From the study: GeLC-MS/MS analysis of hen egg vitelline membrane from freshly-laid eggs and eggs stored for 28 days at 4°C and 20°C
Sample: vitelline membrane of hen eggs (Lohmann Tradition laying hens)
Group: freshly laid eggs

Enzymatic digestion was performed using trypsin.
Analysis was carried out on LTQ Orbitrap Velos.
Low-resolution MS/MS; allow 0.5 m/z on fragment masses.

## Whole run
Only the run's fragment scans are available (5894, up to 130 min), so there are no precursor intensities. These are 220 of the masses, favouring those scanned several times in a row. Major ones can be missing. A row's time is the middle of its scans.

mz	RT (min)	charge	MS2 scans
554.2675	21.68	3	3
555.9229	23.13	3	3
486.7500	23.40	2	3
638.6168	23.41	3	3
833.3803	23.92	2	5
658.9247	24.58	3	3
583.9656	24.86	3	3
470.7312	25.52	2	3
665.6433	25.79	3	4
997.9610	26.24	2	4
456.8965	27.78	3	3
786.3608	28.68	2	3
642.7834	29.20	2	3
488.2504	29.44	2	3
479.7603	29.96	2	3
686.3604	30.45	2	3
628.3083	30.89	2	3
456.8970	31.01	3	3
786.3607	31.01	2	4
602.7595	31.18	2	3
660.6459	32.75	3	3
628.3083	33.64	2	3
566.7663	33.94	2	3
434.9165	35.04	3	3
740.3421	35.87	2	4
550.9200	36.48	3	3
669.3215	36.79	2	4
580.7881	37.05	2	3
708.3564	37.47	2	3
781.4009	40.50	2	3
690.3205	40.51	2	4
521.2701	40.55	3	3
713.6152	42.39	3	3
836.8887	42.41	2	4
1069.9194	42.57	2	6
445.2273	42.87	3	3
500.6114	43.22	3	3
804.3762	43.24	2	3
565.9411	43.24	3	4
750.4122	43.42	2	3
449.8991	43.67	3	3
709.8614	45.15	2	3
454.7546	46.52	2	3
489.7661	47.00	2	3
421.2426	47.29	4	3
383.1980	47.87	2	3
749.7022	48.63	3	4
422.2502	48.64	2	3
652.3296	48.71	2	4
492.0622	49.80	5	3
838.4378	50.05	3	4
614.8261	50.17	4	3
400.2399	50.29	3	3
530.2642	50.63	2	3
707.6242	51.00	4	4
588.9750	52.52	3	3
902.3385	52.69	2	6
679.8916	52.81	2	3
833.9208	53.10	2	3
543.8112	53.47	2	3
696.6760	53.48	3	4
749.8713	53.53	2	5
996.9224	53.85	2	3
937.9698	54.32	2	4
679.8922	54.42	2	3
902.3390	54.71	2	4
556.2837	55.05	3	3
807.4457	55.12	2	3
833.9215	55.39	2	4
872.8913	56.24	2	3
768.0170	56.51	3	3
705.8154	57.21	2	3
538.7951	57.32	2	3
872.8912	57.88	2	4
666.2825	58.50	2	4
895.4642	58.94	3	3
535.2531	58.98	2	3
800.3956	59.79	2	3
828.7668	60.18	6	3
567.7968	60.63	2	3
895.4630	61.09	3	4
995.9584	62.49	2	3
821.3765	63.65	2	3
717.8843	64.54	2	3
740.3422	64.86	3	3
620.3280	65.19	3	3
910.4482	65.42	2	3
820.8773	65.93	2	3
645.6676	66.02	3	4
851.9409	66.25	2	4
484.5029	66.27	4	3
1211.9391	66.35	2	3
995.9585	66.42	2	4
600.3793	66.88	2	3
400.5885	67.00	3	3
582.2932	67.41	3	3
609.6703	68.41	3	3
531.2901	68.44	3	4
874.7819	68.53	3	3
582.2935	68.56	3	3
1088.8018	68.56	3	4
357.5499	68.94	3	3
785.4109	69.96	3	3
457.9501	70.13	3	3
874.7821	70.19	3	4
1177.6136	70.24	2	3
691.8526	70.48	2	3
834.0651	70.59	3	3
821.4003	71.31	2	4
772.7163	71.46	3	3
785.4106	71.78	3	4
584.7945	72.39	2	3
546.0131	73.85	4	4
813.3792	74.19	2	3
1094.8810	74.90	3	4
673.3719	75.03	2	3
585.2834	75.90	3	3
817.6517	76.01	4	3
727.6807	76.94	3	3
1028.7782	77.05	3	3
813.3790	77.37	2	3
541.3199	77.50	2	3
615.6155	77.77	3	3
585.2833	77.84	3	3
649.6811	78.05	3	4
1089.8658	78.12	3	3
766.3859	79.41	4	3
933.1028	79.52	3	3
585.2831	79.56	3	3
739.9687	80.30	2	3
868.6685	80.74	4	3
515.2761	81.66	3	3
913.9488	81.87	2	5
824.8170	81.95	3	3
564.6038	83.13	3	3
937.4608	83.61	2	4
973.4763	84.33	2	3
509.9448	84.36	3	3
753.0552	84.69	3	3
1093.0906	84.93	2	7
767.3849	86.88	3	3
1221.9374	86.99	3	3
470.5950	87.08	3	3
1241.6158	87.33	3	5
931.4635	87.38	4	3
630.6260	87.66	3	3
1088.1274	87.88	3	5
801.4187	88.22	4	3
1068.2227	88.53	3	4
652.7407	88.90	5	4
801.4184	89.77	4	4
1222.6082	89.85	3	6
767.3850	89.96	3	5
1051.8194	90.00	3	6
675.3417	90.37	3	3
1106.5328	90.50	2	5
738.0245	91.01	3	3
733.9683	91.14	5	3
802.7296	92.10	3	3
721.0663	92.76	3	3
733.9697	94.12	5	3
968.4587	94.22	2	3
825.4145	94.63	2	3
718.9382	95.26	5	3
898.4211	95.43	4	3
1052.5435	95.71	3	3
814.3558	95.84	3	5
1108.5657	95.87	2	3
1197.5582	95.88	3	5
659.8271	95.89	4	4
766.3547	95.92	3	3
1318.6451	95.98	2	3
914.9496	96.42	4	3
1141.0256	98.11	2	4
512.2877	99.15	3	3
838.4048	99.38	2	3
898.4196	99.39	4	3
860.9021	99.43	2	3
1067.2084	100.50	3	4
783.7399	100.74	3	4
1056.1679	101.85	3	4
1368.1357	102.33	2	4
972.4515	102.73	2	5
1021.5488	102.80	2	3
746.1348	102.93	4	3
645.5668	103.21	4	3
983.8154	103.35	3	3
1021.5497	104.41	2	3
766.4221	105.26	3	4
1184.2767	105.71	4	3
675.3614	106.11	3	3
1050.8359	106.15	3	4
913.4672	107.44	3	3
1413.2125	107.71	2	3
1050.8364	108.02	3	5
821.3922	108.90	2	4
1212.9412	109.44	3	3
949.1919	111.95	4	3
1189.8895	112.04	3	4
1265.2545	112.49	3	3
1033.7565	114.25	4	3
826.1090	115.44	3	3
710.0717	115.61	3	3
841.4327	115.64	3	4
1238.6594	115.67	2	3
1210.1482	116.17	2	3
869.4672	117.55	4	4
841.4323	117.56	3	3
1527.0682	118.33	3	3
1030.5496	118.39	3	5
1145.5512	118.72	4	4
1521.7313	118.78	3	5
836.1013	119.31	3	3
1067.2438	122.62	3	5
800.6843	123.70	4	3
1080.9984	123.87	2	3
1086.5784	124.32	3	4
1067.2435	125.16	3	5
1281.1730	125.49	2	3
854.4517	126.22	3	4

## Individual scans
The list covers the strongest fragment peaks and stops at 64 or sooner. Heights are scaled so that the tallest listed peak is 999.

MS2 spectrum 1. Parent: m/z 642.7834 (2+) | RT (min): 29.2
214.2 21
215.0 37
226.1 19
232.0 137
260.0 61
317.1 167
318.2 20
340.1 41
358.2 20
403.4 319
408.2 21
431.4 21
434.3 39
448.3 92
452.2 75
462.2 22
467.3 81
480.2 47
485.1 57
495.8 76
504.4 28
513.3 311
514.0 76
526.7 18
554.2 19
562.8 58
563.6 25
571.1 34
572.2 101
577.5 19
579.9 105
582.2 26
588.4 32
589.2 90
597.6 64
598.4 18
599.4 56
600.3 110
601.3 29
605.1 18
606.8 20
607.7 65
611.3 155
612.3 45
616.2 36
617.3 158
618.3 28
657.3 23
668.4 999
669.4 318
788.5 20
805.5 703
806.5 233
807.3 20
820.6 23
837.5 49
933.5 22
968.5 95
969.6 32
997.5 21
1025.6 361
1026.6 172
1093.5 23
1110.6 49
Call: C[Carbamidomethyl]VGYHGYC[Carbamidomethyl]IR
How sure: 99%
Lower-ranked matches: none close
Protein: Gallinacin-11 (GAL11, Q6IV20)
Assignments: y3 448.3, y4 611.3, y5 668.4, y6 805.5, y6++ 403.4, y7 968.5, y8 1025.6, y8++ 513.3, y9++ 562.8, b2 260.0, b3 317.1, b4 480.2, b5 617.3, b7 837.5, b8 997.5, b9 1110.6, y6-NH3 788.5, b4-H2O 462.2, b5-H2O 599.4, b5-NH3 600.3, a2 232.0, a4 452.2, a5 589.2, b5-NH3 isotope 601.3, y4 isotope 612.3, b5 isotope 618.3, y5 isotope 669.4, y6 isotope 806.5, y7 isotope 969.6, y8 isotope 1026.6

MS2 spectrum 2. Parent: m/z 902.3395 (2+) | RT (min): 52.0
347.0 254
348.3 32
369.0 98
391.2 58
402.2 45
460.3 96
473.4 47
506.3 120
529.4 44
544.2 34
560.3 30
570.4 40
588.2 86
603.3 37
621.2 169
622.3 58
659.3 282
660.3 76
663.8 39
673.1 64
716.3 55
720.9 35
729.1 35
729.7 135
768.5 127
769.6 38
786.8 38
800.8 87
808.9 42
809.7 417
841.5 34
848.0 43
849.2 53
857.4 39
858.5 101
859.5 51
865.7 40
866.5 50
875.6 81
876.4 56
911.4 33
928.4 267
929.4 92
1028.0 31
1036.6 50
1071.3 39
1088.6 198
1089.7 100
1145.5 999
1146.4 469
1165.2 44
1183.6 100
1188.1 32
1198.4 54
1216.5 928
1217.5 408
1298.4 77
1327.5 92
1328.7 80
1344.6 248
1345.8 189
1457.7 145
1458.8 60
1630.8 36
Call: DAC[Carbamidomethyl]LQAGC[Carbamidomethyl]C[Carbamidomethyl]FDDTDR
How sure: 99%
Lower-ranked matches: none close
Protein: Zona pellucida glycoprotein 1 (ZP1, A0A8V0Z7G6)
Assignments: y3 391.2, y4 506.3, y5 621.2, y6 768.5, y7 928.4, y8 1088.6, y9 1145.5, y10 1216.5, y11 1344.6, y11++ 673.1, y12 1457.7, y12++ 729.7, y13++ 809.7, b3 347.0, b4 460.3, b5 588.2, b6 659.3, b7 716.3, b9 1036.6, b10 1183.6, b11 1298.4, y5-H2O 603.3, y7-NH3 911.4, y8-NH3 1071.3, y10-H2O 1198.4, y11-NH3 1327.5, b5-H2O 570.4, b8-H2O 858.5, a5 560.3, y5 isotope 622.3, b6 isotope 660.3, y6 isotope 769.6, y7 isotope 929.4, y8 isotope 1089.7, y9 isotope 1146.4, y10 isotope 1217.5, y12 isotope 1458.8

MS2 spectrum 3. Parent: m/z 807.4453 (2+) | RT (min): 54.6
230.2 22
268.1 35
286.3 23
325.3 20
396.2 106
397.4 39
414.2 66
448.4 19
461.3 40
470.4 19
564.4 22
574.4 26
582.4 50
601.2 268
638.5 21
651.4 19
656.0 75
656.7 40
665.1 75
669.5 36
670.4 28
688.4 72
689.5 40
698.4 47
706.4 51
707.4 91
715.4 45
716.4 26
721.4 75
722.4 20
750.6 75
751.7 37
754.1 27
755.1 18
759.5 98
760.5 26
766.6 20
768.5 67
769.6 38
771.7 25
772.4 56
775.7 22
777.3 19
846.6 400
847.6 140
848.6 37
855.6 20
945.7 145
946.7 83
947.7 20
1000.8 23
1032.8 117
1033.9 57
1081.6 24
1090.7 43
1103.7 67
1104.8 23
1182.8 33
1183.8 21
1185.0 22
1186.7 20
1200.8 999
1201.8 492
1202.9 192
Call: ALTQPASVSANLGGTVK
How sure: 99%
Lower-ranked matches: none close
Protein: Ig-like domain-containing protein (A0A8V1A3B5)
Assignments: y5 461.3, y6 574.4, y7 688.4, y8 759.5, y9 846.6, y10 945.7, y11 1032.8, y12 1103.7, y13 1200.8, y13++ 601.2, y14++ 665.1, b3 286.3, b4 414.2, b6 582.4, b7 669.5, b8 768.5, b9 855.6, b4-H2O 396.2, b6-H2O 564.4, b7-H2O 651.4, b8-H2O 750.6, y7 isotope 689.5, b8-H2O isotope 751.7, y8 isotope 760.5, b8 isotope 769.6, y9 isotope 847.6, y10 isotope 946.7, y11 isotope 1033.9, y12 isotope 1104.8, y13 isotope 1201.8

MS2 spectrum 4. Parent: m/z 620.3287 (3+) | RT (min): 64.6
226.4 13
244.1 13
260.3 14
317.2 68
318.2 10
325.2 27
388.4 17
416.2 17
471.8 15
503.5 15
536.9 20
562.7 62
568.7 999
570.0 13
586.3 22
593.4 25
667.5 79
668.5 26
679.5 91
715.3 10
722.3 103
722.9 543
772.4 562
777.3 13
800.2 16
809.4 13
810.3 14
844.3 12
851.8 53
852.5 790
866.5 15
Call: GVC[Carbamidomethyl]VSEGVEFKPGAVVPK
How sure: 99%
Lower-ranked matches: none close
Protein: Mucin-5B (MUC5B, Q98UI9)
Assignments: y7 667.5, y11++ 586.3, y14++ 722.3, y15++ 772.4, y16++ 851.8, y16+++ 568.7, b3 317.2, y3-H2O 325.2, y7 isotope 668.5

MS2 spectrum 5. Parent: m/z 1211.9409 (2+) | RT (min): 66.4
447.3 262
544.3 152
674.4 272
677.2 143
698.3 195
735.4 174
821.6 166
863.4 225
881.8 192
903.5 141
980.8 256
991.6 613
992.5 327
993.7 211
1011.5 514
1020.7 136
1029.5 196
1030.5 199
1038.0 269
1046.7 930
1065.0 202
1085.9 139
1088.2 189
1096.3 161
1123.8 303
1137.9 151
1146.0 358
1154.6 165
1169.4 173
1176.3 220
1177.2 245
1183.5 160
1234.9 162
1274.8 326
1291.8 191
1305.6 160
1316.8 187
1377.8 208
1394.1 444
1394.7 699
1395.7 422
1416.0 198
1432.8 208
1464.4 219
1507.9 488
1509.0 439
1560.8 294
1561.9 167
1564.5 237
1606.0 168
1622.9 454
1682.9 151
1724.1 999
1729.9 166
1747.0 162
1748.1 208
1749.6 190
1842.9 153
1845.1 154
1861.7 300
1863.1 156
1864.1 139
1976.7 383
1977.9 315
Call: YSC[Carbamidomethyl]C[Carbamidomethyl]ETDLC[Carbamidomethyl]NEKWDDDPTD
How sure: 99%
Lower-ranked matches: none close
Protein: HEP21 secreted LY6/PLAUR domain containing, MHCB region (HEP21, E6N1V2)
Assignments: y4 447.3, y6 677.2, y7 863.4, y8 991.6, y11 1394.7, y12 1507.9, y13 1622.9, y14 1724.1, b8 1029.5, b11 1432.8, b12 1560.8, b13 1747.0, b14 1861.7, b15 1976.7, b16++ 1046.7, y5-H2O 544.3, b8-H2O 1011.5, b13-NH3 1729.9, y8 isotope 992.5, y11 isotope 1395.7, y12 isotope 1509.0, b12 isotope 1561.9, b13 isotope 1748.1, b15 isotope 1977.9

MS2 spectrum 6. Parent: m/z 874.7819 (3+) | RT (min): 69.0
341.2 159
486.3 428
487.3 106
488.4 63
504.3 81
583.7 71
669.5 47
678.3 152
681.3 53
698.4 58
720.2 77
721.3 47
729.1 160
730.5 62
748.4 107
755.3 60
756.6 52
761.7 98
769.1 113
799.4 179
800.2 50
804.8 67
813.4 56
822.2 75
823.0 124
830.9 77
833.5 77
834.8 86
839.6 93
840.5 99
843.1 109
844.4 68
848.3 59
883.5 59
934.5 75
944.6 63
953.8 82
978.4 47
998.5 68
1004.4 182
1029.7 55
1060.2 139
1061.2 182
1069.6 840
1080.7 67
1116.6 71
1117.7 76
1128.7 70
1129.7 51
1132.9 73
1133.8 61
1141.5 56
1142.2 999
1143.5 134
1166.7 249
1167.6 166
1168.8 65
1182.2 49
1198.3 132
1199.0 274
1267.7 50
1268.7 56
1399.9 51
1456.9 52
Call: NLIYITC[Carbamidomethyl]HLKVTPADQGPDPQNK
How sure: 99%
Lower-ranked matches: none close
Protein: Zona pellucida sperm-binding protein 3 (ZP3, P79762)
Assignments: y4 486.3, y6 698.4, y7 755.3, y8 883.5, y10 1069.6, y11 1166.7, y11++ 583.7, y12 1267.7, y20+++ 761.7, y21++ 1198.3, y21+++ 799.4, b3 341.2, b4 504.3, b9 1128.7, b11++ 678.3, b12 1456.9, b12++ 729.1, b16++ 934.5, b20++ 1117.7, y6-NH3 681.3, y19++ or b19-H2O++ 1060.2, y4 isotope 487.3, b9 isotope 1129.7, y11 isotope 1167.6

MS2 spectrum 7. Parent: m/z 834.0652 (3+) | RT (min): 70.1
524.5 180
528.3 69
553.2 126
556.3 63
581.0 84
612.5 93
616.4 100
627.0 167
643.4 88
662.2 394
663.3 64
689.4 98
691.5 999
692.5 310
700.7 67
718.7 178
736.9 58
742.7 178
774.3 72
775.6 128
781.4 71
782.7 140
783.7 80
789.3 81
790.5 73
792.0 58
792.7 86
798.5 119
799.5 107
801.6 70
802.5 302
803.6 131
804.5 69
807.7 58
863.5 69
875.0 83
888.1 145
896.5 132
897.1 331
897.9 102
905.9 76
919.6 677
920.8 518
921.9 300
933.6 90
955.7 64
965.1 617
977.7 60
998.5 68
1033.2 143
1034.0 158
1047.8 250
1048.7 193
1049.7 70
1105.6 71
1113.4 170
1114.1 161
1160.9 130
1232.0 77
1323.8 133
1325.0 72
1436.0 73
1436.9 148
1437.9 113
Call: QFC[Carbamidomethyl]HSGYANGFALKVEPSQFGR
How sure: 99%
Lower-ranked matches: none close
Protein: Vitelline membrane outer layer protein 1 (VMO1, P41366)
Assignments: y6 691.5, y8 919.6, y9 1047.8, y10 1160.9, y10++ 581.0, y11 1232.0, y11++ 616.4, y13 1436.0, y14++ 775.6, y19++ 1033.2, y20++ 1113.4, y20+++ 742.7, b16++ 905.9, y18-H2O++ 955.7, b4-NH3 556.3, b5-NH3 643.4, b7-NH3 863.5, b8-H2O 933.6, b10-NH3 1105.6, b12-H2O++ 662.2, b14-H2O++ 782.7, b16-H2O++ 896.5, y9++ or b9-H2O++ 524.5, y19+++ or a6 689.4, y13++ or b13-H2O++ 718.7, y6 isotope 692.5, y9 isotope 1048.7

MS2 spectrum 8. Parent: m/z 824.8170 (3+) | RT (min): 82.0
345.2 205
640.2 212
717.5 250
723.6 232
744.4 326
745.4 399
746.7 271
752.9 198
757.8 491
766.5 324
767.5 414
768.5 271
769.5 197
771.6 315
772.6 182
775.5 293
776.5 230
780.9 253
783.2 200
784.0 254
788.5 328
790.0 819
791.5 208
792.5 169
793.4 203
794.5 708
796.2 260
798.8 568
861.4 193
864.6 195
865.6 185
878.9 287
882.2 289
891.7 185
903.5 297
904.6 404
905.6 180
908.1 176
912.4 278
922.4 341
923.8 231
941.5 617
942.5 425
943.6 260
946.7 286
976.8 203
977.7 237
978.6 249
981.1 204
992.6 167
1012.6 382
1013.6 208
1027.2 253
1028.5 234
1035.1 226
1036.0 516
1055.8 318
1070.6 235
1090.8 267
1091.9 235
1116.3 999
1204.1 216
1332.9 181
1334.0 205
Call: LLLVRPEGVLIEKAHSSILC[Carbamidomethyl]PK
How sure: 99%
Lower-ranked matches: none close
Protein: Alpha-2-macroglobulin like 1 (A2ML1, A0A8V0ZQ48)
Assignments: y6 717.5, y8 941.5, y9 1012.6, b9 977.7, b10 1090.8, b12 1332.9, b14++ 766.5, b16++ 878.9, b17++ 922.4, b18++ 978.6, b19++ 1035.1, y8 isotope 942.5, y9 isotope 1013.6, b10 isotope 1091.9

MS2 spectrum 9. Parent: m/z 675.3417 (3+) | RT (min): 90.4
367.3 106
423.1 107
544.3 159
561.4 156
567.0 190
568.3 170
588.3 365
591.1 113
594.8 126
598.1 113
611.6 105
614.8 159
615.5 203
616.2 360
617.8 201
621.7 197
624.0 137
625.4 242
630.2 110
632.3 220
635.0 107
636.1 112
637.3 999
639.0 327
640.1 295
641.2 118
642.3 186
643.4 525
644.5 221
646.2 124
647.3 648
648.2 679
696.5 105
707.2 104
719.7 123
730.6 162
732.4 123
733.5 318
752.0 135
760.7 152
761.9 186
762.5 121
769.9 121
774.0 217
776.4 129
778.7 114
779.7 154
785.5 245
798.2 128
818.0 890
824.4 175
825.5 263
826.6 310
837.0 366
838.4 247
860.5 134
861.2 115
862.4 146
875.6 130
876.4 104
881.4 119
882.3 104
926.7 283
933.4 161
Call: DFKNQVLGM[Oxidation]LETAEKER
How sure: 99%
Lower-ranked matches: none close
Protein: Olfactomedin-like protein 3 (OLFML3, Q25C36)
Assignments: y4 561.4, y5 632.3, y6 733.5, y7 862.4, y11++ 647.3, y12++ 696.5, y13++ 760.7, y15++ 881.4, y15+++ 588.3, b15++ 861.2, y16+++ or b11-H2O++ 637.3, b6 or b13++ 732.4

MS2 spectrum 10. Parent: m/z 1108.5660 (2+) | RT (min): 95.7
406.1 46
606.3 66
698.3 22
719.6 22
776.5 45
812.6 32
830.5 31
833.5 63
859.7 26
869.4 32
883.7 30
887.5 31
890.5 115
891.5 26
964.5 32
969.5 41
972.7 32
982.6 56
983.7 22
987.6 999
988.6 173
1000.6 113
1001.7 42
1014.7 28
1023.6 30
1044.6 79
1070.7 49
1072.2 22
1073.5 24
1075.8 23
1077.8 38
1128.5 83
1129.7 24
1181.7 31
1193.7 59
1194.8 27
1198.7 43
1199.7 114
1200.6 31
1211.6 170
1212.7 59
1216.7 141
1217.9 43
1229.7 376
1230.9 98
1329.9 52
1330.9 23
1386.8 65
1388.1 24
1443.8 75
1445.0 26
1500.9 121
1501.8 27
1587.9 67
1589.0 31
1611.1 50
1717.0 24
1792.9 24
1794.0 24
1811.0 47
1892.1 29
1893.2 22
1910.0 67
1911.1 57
Call: AVTLDESGGGLQTPGGGLSLVC[Carbamidomethyl]K
How sure: 99%
Lower-ranked matches: none close
Protein: Ig-like domain-containing protein (A0A8V0XL71)
Assignments: y5 606.3, y7 776.5, y8 833.5, y9 890.5, y10 987.6, y12 1216.7, y13 1329.9, y14 1386.8, y15 1443.8, y16 1500.9, y17 1587.9, y18 1717.0, y21++ 1023.6, b9 830.5, b10 887.5, b11 1000.6, b12 1128.5, b13 1229.7, b20 1811.0, b21 1910.0, y10-H2O 969.5, y11-H2O 1070.7, y12-H2O 1198.7, y12-NH3 1199.7, b7-H2O 698.3, b10-H2O 869.4, b11-H2O 982.6, b13-H2O 1211.6, b20-H2O 1792.9, b21-H2O 1892.1, a11 972.7, y9 isotope 891.5, b11-H2O isotope 983.7, y10 isotope 988.6, b11 isotope 1001.7, b12 isotope 1129.7, y12-NH3 isotope 1200.6, b13 isotope 1230.9, y13 isotope 1330.9, y16 isotope 1501.8, y17 isotope 1589.0, b21-H2O isotope 1893.2, b21 isotope 1911.1

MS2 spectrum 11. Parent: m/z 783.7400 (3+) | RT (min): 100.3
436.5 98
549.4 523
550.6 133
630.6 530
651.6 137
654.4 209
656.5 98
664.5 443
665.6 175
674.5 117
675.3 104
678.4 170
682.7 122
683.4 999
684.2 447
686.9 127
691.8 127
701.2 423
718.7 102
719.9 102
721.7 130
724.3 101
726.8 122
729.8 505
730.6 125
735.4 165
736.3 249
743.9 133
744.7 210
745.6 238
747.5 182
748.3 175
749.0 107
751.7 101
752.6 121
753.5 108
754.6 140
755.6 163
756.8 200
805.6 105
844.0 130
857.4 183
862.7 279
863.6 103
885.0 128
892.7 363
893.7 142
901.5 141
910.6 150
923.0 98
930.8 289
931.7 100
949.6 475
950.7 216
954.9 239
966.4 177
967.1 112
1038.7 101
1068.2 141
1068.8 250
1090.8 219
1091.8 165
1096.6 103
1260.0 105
Call: LTGM[Oxidation]AFRVPTPNVSVVDLTC[Carbamidomethyl]R
How sure: 99%
Lower-ranked matches: none close
Protein: Glyceraldehyde-3-phosphate dehydrogenase (GAPDH, P00356)
Assignments: y3 436.5, y4 549.4, y5 664.5, y7 862.7, y8 949.6, y11++ 630.6, y13++ 729.8, y15++ 857.4, y16++ 930.8, y17++ 966.4, y19++ 1068.2, b8 892.7, b10 1090.8, b12++ 651.6, b13++ 701.2, b14++ 744.7, y5 isotope 665.6, y7 isotope 863.6, b8 isotope 893.7, y8 isotope 950.7, b10 isotope 1091.8

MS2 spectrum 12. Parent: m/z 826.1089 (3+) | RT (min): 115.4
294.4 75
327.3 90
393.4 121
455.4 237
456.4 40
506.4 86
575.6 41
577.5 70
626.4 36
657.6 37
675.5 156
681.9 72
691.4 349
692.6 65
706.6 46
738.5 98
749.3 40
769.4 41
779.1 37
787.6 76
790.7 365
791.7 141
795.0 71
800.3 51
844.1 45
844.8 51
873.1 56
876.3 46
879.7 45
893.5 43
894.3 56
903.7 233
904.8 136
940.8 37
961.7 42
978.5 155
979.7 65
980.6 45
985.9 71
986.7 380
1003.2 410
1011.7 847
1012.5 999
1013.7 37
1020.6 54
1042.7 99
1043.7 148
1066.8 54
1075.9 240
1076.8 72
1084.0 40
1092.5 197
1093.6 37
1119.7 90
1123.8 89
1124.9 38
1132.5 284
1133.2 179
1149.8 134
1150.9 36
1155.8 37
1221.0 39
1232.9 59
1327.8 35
Call: NVLQPSSVDSQTAM[Oxidation]VLVNAIVFK
How sure: 99%
Lower-ranked matches: none close
Protein: Ovalbumin (SERPINB14, P01012)
Assignments: y2 294.4, y3 393.4, y4 506.4, y5 577.5, y6 691.4, y7 790.7, y8 903.7, y10 1149.8, y10++ 575.6, y11 1221.0, y19++ 1011.7, y20++ 1075.9, y21++ 1132.5, b3 327.3, b4 455.4, b13 1327.8, b15++ 787.6, b16++ 844.1, b17++ 893.5, b20++ 1042.7, b21++ 1092.5, b4 isotope 456.4, y6 isotope 692.6, y7 isotope 791.7, y8 isotope 904.8, y10 isotope 1150.9

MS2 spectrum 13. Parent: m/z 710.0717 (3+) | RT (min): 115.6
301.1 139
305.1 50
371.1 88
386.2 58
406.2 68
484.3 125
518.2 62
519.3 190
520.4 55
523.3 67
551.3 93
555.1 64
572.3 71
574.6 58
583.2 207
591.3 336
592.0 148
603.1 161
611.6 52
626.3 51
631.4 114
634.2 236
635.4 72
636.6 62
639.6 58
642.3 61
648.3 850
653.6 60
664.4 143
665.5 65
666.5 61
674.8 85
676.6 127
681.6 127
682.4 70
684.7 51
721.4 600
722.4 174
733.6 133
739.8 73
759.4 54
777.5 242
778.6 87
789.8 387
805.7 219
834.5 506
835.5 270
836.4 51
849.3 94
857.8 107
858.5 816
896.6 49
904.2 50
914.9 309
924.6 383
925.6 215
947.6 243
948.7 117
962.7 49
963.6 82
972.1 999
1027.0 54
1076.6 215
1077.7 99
Call: SVNIHLLFKELLSDITASK
How sure: 99%
Lower-ranked matches: none close
Protein: Ovalbumin-related protein X (SERPINB14C) (OVALX, A0A8V0YAS0)
Assignments: y3 305.1, y4 406.2, y5 519.3, y6 634.2, y7 721.4, y8 834.5, y9 947.6, y10 1076.6, y11++ 603.1, y12++ 676.6, y14++ 789.8, y15++ 858.5, y16++ 914.9, b3 301.1, b5 551.3, b6 664.4, b7 777.5, b8 924.6, b10++ 591.3, b14++ 805.7, y17-H2O++ 962.7, b7-H2O 759.4, a4 386.2, a5 523.3, a8 896.6, y17+++ or b11++ 648.3, y5 isotope 520.4, y6 isotope 635.4, b6 isotope 665.5, y7 isotope 722.4, b7 isotope 778.6, y8 isotope 835.5, b8 isotope 925.6, y9 isotope 948.7, y10 isotope 1077.7

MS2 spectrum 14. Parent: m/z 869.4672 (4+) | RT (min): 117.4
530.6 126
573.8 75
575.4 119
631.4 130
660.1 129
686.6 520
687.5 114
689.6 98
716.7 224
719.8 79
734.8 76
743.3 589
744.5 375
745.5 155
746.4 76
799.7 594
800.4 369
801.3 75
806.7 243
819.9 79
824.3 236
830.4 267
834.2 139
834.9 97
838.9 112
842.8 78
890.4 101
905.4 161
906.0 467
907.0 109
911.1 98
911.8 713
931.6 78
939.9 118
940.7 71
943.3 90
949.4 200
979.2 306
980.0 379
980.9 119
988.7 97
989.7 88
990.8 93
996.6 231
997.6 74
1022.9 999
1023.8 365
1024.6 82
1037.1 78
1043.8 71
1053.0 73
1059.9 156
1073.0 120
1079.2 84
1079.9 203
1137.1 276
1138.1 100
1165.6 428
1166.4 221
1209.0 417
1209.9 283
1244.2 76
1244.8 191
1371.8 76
Call: MKILELPYASGDLSM[Oxidation]LVLLPDEVSGLERIEK
How sure: 98%
Lower-ranked matches: none close
Protein: Ovalbumin-related protein Y (SERPINB14B, P01014)
Assignments: y8 931.6, y12 1371.8, y12++ 686.6, y14++ 799.7, y16++ 906.0, y17++ 979.2, y18++ 1022.9, y19++ 1079.2, y19+++ 719.8, y20++ 1137.1, y21++ 1165.6, y22++ 1209.0, y23++ 1244.2, b8 988.7, b9++ 530.6, b10++ 573.8, b12++ 660.1, b13++ 716.7, b16++ 890.4, b17++ 939.9, b19++ 1053.0

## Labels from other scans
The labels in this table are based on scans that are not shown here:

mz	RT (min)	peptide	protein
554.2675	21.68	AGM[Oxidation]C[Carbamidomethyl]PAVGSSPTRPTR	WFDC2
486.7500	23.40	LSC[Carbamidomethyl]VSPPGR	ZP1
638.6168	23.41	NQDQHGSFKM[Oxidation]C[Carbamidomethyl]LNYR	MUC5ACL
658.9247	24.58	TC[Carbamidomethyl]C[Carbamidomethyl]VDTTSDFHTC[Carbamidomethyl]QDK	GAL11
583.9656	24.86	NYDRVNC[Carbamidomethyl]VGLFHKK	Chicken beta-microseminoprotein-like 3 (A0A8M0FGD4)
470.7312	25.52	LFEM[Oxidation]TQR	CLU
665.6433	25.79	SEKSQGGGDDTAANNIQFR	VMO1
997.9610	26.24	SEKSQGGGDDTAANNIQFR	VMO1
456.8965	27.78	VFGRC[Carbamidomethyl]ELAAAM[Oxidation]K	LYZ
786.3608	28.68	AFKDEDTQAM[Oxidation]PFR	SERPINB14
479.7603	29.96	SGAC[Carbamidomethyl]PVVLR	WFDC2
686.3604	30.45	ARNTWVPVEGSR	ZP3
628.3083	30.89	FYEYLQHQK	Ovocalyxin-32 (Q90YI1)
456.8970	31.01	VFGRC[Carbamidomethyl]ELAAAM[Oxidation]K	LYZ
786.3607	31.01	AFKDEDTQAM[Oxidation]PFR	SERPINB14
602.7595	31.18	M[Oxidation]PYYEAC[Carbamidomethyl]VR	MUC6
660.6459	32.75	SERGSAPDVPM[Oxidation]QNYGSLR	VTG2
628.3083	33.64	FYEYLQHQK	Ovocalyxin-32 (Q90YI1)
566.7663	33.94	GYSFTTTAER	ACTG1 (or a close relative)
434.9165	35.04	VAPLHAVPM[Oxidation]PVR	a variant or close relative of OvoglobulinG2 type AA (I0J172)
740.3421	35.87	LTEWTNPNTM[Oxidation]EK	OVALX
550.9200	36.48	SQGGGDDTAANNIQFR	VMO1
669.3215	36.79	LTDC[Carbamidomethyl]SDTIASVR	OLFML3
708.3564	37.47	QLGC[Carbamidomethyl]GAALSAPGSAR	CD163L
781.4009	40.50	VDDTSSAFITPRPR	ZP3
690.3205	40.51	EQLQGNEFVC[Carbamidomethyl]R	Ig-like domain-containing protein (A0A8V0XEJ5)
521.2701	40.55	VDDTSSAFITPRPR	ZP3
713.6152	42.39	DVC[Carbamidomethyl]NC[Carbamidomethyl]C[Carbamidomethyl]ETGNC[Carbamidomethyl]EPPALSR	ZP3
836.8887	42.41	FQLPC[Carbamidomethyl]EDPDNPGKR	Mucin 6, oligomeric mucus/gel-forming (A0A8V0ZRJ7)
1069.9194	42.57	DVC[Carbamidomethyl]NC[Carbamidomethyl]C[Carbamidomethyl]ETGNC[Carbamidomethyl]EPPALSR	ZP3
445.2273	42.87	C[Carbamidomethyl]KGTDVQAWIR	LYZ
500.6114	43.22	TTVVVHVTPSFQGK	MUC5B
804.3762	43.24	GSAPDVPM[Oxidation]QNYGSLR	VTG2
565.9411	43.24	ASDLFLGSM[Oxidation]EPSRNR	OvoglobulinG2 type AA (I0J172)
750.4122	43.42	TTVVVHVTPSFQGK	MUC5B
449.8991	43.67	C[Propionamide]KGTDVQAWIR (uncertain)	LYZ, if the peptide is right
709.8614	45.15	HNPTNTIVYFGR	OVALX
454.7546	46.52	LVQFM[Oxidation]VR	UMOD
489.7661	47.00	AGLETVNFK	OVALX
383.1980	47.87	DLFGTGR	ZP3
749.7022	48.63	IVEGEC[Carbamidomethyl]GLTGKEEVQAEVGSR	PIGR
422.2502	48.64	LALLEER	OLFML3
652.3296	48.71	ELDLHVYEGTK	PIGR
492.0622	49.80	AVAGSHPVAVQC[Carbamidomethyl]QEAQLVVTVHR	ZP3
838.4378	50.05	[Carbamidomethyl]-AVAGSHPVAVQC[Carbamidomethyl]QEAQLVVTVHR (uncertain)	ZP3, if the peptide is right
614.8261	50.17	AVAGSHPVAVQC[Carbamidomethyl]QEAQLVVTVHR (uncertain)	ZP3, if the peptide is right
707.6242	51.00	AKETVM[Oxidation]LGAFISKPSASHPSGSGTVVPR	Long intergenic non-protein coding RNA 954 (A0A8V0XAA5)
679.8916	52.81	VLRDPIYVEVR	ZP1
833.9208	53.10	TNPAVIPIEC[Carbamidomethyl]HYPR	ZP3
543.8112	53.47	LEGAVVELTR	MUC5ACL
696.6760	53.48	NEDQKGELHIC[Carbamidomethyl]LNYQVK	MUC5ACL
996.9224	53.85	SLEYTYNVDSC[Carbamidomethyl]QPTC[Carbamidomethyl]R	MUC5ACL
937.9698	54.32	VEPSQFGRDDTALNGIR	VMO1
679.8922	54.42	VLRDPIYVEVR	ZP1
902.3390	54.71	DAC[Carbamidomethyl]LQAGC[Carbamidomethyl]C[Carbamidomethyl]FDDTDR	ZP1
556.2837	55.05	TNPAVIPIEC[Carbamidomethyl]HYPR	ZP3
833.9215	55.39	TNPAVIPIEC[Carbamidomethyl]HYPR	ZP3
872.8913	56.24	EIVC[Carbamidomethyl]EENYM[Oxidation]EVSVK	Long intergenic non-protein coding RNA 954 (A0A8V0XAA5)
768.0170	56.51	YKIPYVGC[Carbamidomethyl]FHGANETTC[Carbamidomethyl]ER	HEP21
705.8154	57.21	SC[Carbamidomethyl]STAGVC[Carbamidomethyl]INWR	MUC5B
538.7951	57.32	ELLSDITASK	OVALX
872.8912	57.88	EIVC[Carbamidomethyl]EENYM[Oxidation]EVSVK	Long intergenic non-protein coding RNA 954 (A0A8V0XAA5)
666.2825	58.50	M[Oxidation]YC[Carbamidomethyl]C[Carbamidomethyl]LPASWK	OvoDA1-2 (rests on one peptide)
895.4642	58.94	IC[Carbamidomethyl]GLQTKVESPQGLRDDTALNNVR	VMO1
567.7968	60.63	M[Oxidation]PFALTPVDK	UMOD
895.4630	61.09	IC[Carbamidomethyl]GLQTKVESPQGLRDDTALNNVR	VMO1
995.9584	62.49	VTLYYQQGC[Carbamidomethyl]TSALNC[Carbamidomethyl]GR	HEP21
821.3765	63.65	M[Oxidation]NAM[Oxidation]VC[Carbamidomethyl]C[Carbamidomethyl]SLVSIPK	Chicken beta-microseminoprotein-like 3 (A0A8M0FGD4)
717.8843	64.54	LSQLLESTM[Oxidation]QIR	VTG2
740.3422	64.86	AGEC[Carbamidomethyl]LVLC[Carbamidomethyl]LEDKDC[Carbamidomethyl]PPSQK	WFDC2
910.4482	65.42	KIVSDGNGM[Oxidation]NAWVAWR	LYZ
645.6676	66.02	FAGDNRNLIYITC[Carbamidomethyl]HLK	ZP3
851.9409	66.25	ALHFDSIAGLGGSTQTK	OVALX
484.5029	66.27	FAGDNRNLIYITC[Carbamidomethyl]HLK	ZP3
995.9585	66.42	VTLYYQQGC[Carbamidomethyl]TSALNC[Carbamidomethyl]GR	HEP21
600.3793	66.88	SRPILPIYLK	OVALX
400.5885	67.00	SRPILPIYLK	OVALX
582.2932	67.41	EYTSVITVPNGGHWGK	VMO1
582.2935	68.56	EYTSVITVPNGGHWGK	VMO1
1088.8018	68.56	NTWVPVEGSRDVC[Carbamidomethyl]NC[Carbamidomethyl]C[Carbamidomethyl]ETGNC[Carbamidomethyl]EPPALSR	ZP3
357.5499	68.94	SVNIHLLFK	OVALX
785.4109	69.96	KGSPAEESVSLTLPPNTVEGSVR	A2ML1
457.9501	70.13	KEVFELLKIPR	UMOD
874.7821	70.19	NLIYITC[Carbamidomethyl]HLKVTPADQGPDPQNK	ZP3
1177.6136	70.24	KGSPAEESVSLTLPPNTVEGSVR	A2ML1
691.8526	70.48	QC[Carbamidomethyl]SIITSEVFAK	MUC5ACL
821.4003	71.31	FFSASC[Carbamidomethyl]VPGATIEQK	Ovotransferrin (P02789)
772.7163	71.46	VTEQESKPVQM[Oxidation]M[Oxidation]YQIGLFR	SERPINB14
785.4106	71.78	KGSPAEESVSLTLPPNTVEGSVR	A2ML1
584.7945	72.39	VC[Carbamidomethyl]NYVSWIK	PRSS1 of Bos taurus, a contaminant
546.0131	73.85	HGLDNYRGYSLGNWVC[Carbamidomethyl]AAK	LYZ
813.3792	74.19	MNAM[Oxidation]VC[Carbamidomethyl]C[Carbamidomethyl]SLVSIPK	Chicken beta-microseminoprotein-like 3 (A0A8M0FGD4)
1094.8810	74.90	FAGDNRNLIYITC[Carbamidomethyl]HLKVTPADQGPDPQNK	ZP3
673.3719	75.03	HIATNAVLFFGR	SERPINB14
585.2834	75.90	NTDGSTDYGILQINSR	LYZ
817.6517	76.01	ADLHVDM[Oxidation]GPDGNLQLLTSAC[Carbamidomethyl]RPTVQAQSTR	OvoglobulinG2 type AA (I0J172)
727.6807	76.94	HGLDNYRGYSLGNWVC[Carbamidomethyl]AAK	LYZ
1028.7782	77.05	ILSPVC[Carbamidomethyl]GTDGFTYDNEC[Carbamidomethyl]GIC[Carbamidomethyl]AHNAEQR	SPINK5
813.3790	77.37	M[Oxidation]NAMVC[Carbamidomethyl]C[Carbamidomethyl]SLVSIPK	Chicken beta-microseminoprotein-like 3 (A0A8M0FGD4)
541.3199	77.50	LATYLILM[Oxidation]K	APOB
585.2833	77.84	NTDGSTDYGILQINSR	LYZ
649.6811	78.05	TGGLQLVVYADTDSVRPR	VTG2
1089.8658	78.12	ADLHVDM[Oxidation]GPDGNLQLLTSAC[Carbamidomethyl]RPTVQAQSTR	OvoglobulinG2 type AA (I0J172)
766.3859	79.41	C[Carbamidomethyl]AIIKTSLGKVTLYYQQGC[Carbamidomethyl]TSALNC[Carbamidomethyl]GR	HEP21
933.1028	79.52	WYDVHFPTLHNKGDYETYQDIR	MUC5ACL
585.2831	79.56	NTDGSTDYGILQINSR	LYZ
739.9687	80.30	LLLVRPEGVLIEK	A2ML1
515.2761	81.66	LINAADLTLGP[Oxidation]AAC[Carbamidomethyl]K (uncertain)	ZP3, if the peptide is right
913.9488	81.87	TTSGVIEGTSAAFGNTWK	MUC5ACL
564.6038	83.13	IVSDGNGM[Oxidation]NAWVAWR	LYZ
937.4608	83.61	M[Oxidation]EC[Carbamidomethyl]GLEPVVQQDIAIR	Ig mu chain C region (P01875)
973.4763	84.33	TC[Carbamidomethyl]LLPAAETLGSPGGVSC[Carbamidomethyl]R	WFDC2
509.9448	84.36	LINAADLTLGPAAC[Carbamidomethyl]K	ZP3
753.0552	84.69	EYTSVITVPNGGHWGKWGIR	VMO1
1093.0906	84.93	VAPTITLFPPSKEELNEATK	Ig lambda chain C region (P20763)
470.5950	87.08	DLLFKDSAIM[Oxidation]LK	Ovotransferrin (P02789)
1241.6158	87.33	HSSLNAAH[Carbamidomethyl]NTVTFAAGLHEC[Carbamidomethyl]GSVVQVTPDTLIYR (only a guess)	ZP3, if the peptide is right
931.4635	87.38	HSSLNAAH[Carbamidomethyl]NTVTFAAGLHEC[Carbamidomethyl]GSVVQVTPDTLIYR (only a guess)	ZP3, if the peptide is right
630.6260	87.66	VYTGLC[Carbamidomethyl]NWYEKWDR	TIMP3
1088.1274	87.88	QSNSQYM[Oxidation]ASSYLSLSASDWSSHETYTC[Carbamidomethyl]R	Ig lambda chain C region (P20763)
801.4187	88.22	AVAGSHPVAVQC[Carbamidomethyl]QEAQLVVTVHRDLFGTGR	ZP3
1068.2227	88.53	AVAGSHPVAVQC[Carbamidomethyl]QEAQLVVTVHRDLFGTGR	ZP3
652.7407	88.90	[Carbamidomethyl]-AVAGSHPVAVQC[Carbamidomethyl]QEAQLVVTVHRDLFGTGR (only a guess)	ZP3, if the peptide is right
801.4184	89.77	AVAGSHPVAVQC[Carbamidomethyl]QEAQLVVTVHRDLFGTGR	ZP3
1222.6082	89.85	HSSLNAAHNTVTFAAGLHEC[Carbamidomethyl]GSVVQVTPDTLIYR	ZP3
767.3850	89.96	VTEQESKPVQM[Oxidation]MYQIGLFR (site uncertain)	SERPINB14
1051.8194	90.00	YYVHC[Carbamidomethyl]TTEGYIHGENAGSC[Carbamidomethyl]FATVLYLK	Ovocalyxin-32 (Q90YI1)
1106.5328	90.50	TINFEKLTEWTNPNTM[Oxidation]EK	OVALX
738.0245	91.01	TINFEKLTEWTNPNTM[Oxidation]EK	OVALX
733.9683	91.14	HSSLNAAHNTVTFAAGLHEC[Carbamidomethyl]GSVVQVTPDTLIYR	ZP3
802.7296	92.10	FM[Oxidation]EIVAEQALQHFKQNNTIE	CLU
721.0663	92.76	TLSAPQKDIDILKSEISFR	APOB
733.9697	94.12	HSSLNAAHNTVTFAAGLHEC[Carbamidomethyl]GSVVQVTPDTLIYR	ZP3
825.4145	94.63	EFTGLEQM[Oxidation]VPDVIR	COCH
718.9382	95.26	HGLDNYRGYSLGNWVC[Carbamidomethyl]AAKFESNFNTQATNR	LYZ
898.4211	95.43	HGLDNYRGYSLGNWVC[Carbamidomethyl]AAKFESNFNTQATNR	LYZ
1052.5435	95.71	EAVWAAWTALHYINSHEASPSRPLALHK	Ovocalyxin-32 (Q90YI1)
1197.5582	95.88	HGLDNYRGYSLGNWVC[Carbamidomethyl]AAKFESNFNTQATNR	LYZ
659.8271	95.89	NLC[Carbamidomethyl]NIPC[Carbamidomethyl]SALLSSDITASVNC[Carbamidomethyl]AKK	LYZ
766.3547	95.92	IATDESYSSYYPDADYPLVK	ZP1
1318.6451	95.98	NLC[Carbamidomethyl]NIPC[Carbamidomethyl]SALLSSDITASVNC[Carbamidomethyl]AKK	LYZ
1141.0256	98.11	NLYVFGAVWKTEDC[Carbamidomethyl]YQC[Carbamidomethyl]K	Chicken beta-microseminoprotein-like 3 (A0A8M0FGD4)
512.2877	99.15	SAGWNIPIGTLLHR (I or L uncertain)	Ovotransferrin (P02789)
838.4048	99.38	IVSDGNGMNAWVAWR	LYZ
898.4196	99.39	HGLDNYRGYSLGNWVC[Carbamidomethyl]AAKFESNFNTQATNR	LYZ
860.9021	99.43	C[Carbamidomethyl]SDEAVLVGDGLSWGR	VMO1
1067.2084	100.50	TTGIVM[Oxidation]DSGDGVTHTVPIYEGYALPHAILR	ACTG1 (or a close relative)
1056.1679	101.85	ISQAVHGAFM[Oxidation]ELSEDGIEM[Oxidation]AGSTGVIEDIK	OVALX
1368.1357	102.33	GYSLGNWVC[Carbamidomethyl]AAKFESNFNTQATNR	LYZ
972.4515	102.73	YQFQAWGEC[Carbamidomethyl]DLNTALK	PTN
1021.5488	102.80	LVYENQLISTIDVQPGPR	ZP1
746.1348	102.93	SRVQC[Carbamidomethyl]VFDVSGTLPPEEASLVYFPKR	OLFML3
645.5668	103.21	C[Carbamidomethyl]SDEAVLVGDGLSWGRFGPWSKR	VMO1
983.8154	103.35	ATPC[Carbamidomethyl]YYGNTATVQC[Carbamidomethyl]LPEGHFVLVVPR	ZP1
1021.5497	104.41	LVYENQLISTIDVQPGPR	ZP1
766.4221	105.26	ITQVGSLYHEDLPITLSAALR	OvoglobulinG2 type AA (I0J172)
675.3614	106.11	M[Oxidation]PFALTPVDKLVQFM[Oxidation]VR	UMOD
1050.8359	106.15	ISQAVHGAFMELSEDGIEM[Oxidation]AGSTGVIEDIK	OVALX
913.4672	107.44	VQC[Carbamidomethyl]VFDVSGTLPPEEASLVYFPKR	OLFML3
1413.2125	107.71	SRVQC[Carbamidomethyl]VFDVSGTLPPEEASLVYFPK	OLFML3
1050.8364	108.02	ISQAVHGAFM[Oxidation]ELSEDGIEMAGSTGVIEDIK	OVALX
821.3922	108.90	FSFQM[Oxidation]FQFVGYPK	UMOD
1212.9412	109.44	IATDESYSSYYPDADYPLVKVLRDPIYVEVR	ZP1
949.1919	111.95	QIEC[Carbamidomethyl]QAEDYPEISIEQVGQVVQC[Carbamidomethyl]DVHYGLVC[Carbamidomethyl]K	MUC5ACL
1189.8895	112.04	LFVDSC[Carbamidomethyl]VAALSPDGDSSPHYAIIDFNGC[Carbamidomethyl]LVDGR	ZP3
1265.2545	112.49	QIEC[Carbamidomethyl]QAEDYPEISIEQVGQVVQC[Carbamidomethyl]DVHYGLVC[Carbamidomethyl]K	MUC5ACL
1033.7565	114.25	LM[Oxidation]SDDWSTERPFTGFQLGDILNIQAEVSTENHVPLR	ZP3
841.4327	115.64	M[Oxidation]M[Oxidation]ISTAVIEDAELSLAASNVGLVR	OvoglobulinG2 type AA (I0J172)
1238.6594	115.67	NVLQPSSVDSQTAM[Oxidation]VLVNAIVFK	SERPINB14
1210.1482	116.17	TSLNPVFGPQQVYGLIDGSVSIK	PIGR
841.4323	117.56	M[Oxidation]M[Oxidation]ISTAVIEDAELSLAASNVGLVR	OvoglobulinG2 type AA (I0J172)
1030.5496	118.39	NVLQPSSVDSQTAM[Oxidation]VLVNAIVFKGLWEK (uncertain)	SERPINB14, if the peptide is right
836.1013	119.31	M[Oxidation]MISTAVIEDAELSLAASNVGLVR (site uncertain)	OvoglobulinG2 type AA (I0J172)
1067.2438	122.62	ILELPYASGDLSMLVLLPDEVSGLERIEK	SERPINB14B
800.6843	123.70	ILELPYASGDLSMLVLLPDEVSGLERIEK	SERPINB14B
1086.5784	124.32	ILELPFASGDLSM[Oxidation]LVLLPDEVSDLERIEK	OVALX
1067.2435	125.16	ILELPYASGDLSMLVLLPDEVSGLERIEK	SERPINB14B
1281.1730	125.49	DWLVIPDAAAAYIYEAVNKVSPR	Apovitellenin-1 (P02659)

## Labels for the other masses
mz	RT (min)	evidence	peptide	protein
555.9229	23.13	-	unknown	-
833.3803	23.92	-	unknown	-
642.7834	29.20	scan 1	C[Carbamidomethyl]VGYHGYC[Carbamidomethyl]IR	GAL11
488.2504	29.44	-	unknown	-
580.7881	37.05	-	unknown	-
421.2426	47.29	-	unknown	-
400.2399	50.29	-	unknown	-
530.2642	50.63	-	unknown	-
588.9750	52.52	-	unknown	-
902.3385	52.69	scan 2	DAC[Carbamidomethyl]LQAGC[Carbamidomethyl]C[Carbamidomethyl]FDDTDR	ZP1
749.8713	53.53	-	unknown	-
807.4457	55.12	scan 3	ALTQPASVSANLGGTVK	Ig-like domain-containing protein (A0A8V1A3B5)
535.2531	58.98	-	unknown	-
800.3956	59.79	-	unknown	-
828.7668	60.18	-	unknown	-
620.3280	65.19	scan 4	GVC[Carbamidomethyl]VSEGVEFKPGAVVPK	MUC5B
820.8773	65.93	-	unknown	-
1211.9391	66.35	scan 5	YSC[Carbamidomethyl]C[Carbamidomethyl]ETDLC[Carbamidomethyl]NEKWDDDPTD	HEP21
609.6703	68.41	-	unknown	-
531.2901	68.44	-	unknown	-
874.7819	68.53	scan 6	NLIYITC[Carbamidomethyl]HLKVTPADQGPDPQNK	ZP3
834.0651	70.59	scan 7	QFC[Carbamidomethyl]HSGYANGFALKVEPSQFGR	VMO1
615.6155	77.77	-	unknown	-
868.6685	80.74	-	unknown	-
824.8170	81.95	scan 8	LLLVRPEGVLIEKAHSSILC[Carbamidomethyl]PK	A2ML1
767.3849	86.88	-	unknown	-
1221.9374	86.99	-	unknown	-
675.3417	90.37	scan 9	DFKNQVLGM[Oxidation]LETAEKER	OLFML3
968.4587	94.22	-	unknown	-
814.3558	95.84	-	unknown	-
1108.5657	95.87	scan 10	AVTLDESGGGLQTPGGGLSLVC[Carbamidomethyl]K	Ig-like domain-containing protein (A0A8V0XL71)
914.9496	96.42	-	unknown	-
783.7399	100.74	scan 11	LTGM[Oxidation]AFRVPTPNVSVVDLTC[Carbamidomethyl]R	GAPDH
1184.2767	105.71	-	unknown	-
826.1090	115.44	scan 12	NVLQPSSVDSQTAM[Oxidation]VLVNAIVFK	SERPINB14
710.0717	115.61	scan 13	SVNIHLLFKELLSDITASK	OVALX
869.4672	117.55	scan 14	MKILELPYASGDLSM[Oxidation]LVLLPDEVSGLERIEK	SERPINB14B
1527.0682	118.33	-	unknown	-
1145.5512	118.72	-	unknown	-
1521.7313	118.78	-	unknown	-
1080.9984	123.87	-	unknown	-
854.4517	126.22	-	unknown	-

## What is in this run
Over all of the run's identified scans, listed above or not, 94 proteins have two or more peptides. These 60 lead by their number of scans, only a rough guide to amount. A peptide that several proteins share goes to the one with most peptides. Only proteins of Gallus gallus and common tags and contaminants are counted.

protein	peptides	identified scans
Lysozyme C (LYZ, P00698)	32	551
Zona pellucida sperm-binding protein 3 (ZP3, P79762)	32	396
Zona pellucida glycoprotein 1 (ZP1, A0A8V0Z7G6)	20	210
Apolipoprotein B (APOB, A0A8V0XV56)	124	177
Vitelline membrane outer layer protein 1 (VMO1, P41366)	21	176
Ovalbumin-related protein X (SERPINB14C) (OVALX, A0A8V0YAS0)	27	124
VWFD domain-containing protein (MUC5ACL, A0A8V0ZNE4)	50	121
Mucin-5B (MUC5B, Q98UI9)	56	116
Ovalbumin (SERPINB14, P01012)	25	109
Alpha-2-macroglobulin like 1 (A2ML1, A0A8V0ZQ48)	43	101
OvoglobulinG2 type AA (G2, I0J172)	20	89
Vitellogenin-2 (VTG2, P02845)	47	84
Olfactomedin-like protein 3 (OLFML3, Q25C36)	28	78
Slit homolog 2 protein (SLIT2, A0A8V0Y6V4)	44	73
Ovotransferrin (P02789)	37	67
Polymeric immunoglobulin receptor (PIGR, A0A8V1ACV0)	18	56
Actin, cytoplasmic 2 (ACTG1, Q5ZMQ2)	17	53
Ovocalyxin-32 (Q90YI1)	11	52
Uromodulin (UMOD, A0A8V0ZX78)	11	51
Gallinacin-11 (GAL11, Q6IV20)	12	49
Mucin-6 (MUC6, F1NBL0)	30	42
WAP four-disulfide core domain 2 (WFDC2, A0A8V0YTD7)	17	39
Clusterin (CLU, A0A8V0Y0J2)	16	36
Pleiotrophin (PTN, P32760)	8	34
HEP21 secreted LY6/PLAUR domain containing, MHCB region (HEP21, E6N1V2)	10	33
Chicken beta-microseminoprotein-like 3 (A0A8M0FGD4)	6	32
Vitellogenin-1 (VTG1, P87498)	24	31
Metalloproteinase inhibitor 3 (TIMP3, P26652)	15	30
Ig-like domain-containing protein (A0A8V0XLK0)	19	29
Ovalbumin-related protein Y (SERPINB14B, P01014)	6	27
Sodium/potassium-transporting ATPase subunit alpha (ATP1A1, A0A8V1A740)	15	23
Ig lambda chain C region (P20763)	3	23
Cochlin (COCH, O42163)	14	22
Long intergenic non-protein coding RNA 954 (LINC00954, A0A8V0XAA5)	10	22
Mucin-5AC (A0A8V1A049)	9	22
Ig mu chain C region (P01875)	8	20
Apovitellenin-1 (P02659)	9	18
Ig-like domain-containing protein (A0A8V0XEJ5)	7	14
Keratin, type II cytoskeletal 1 (KRT1, P04264, Homo sapiens), a common contaminant	10	13
Soluble scavenger receptor cysteine-rich domain-containing protein SSC5D (CD163L, A0A8V0XR98)	9	13
Serine protease 1 (PRSS1, P00760, Bos taurus), a common contaminant	5	13
Ovoinhibitor (SPINK5, P10184)	9	12
Glutathione peroxidase (GPX3, A0A8V0YPR6)	6	12
Retinoic acid receptor responder protein 2 (A0A0K0PUH6)	8	11
Tubulin alpha-1A chain (TUBA1A, P02552)	7	10
Complement C4A (Chido/Rodgers blood group) (C4A, A0A8V0XH43)	7	10
Transforming growth factor-beta-induced protein ig-h3 (O42390)	5	10
Tenascin (TNC, P10039)	7	9
Serpin family E member 2 (SERPINE2, A0A8V1ACC3)	7	9
Avidin (AVD, P02701)	6	9
Glyceraldehyde-3-phosphate dehydrogenase (GAPDH, P00356)	5	9
Mucin 6, oligomeric mucus/gel-forming (A0A8V0ZRJ7)	4	9
Tubulin beta-7 chain (P09244)	6	8
Filamin B (FLNB, A0A1D5NYG3)	6	8
Moesin (MSN, A0A1D5NYK7)	6	8
Vitellogenin 3 (VTG3, A0A8V0ZF17)	7	7
Pyruvate kinase PKM (PKM, P00548)	6	7
Agrin (AGRN, P31696)	6	6
Secreted frizzled-related protein 3 (FRZB, Q9IA95)	4	6
Ovocleidin-17 (Q9PRS8)	4	6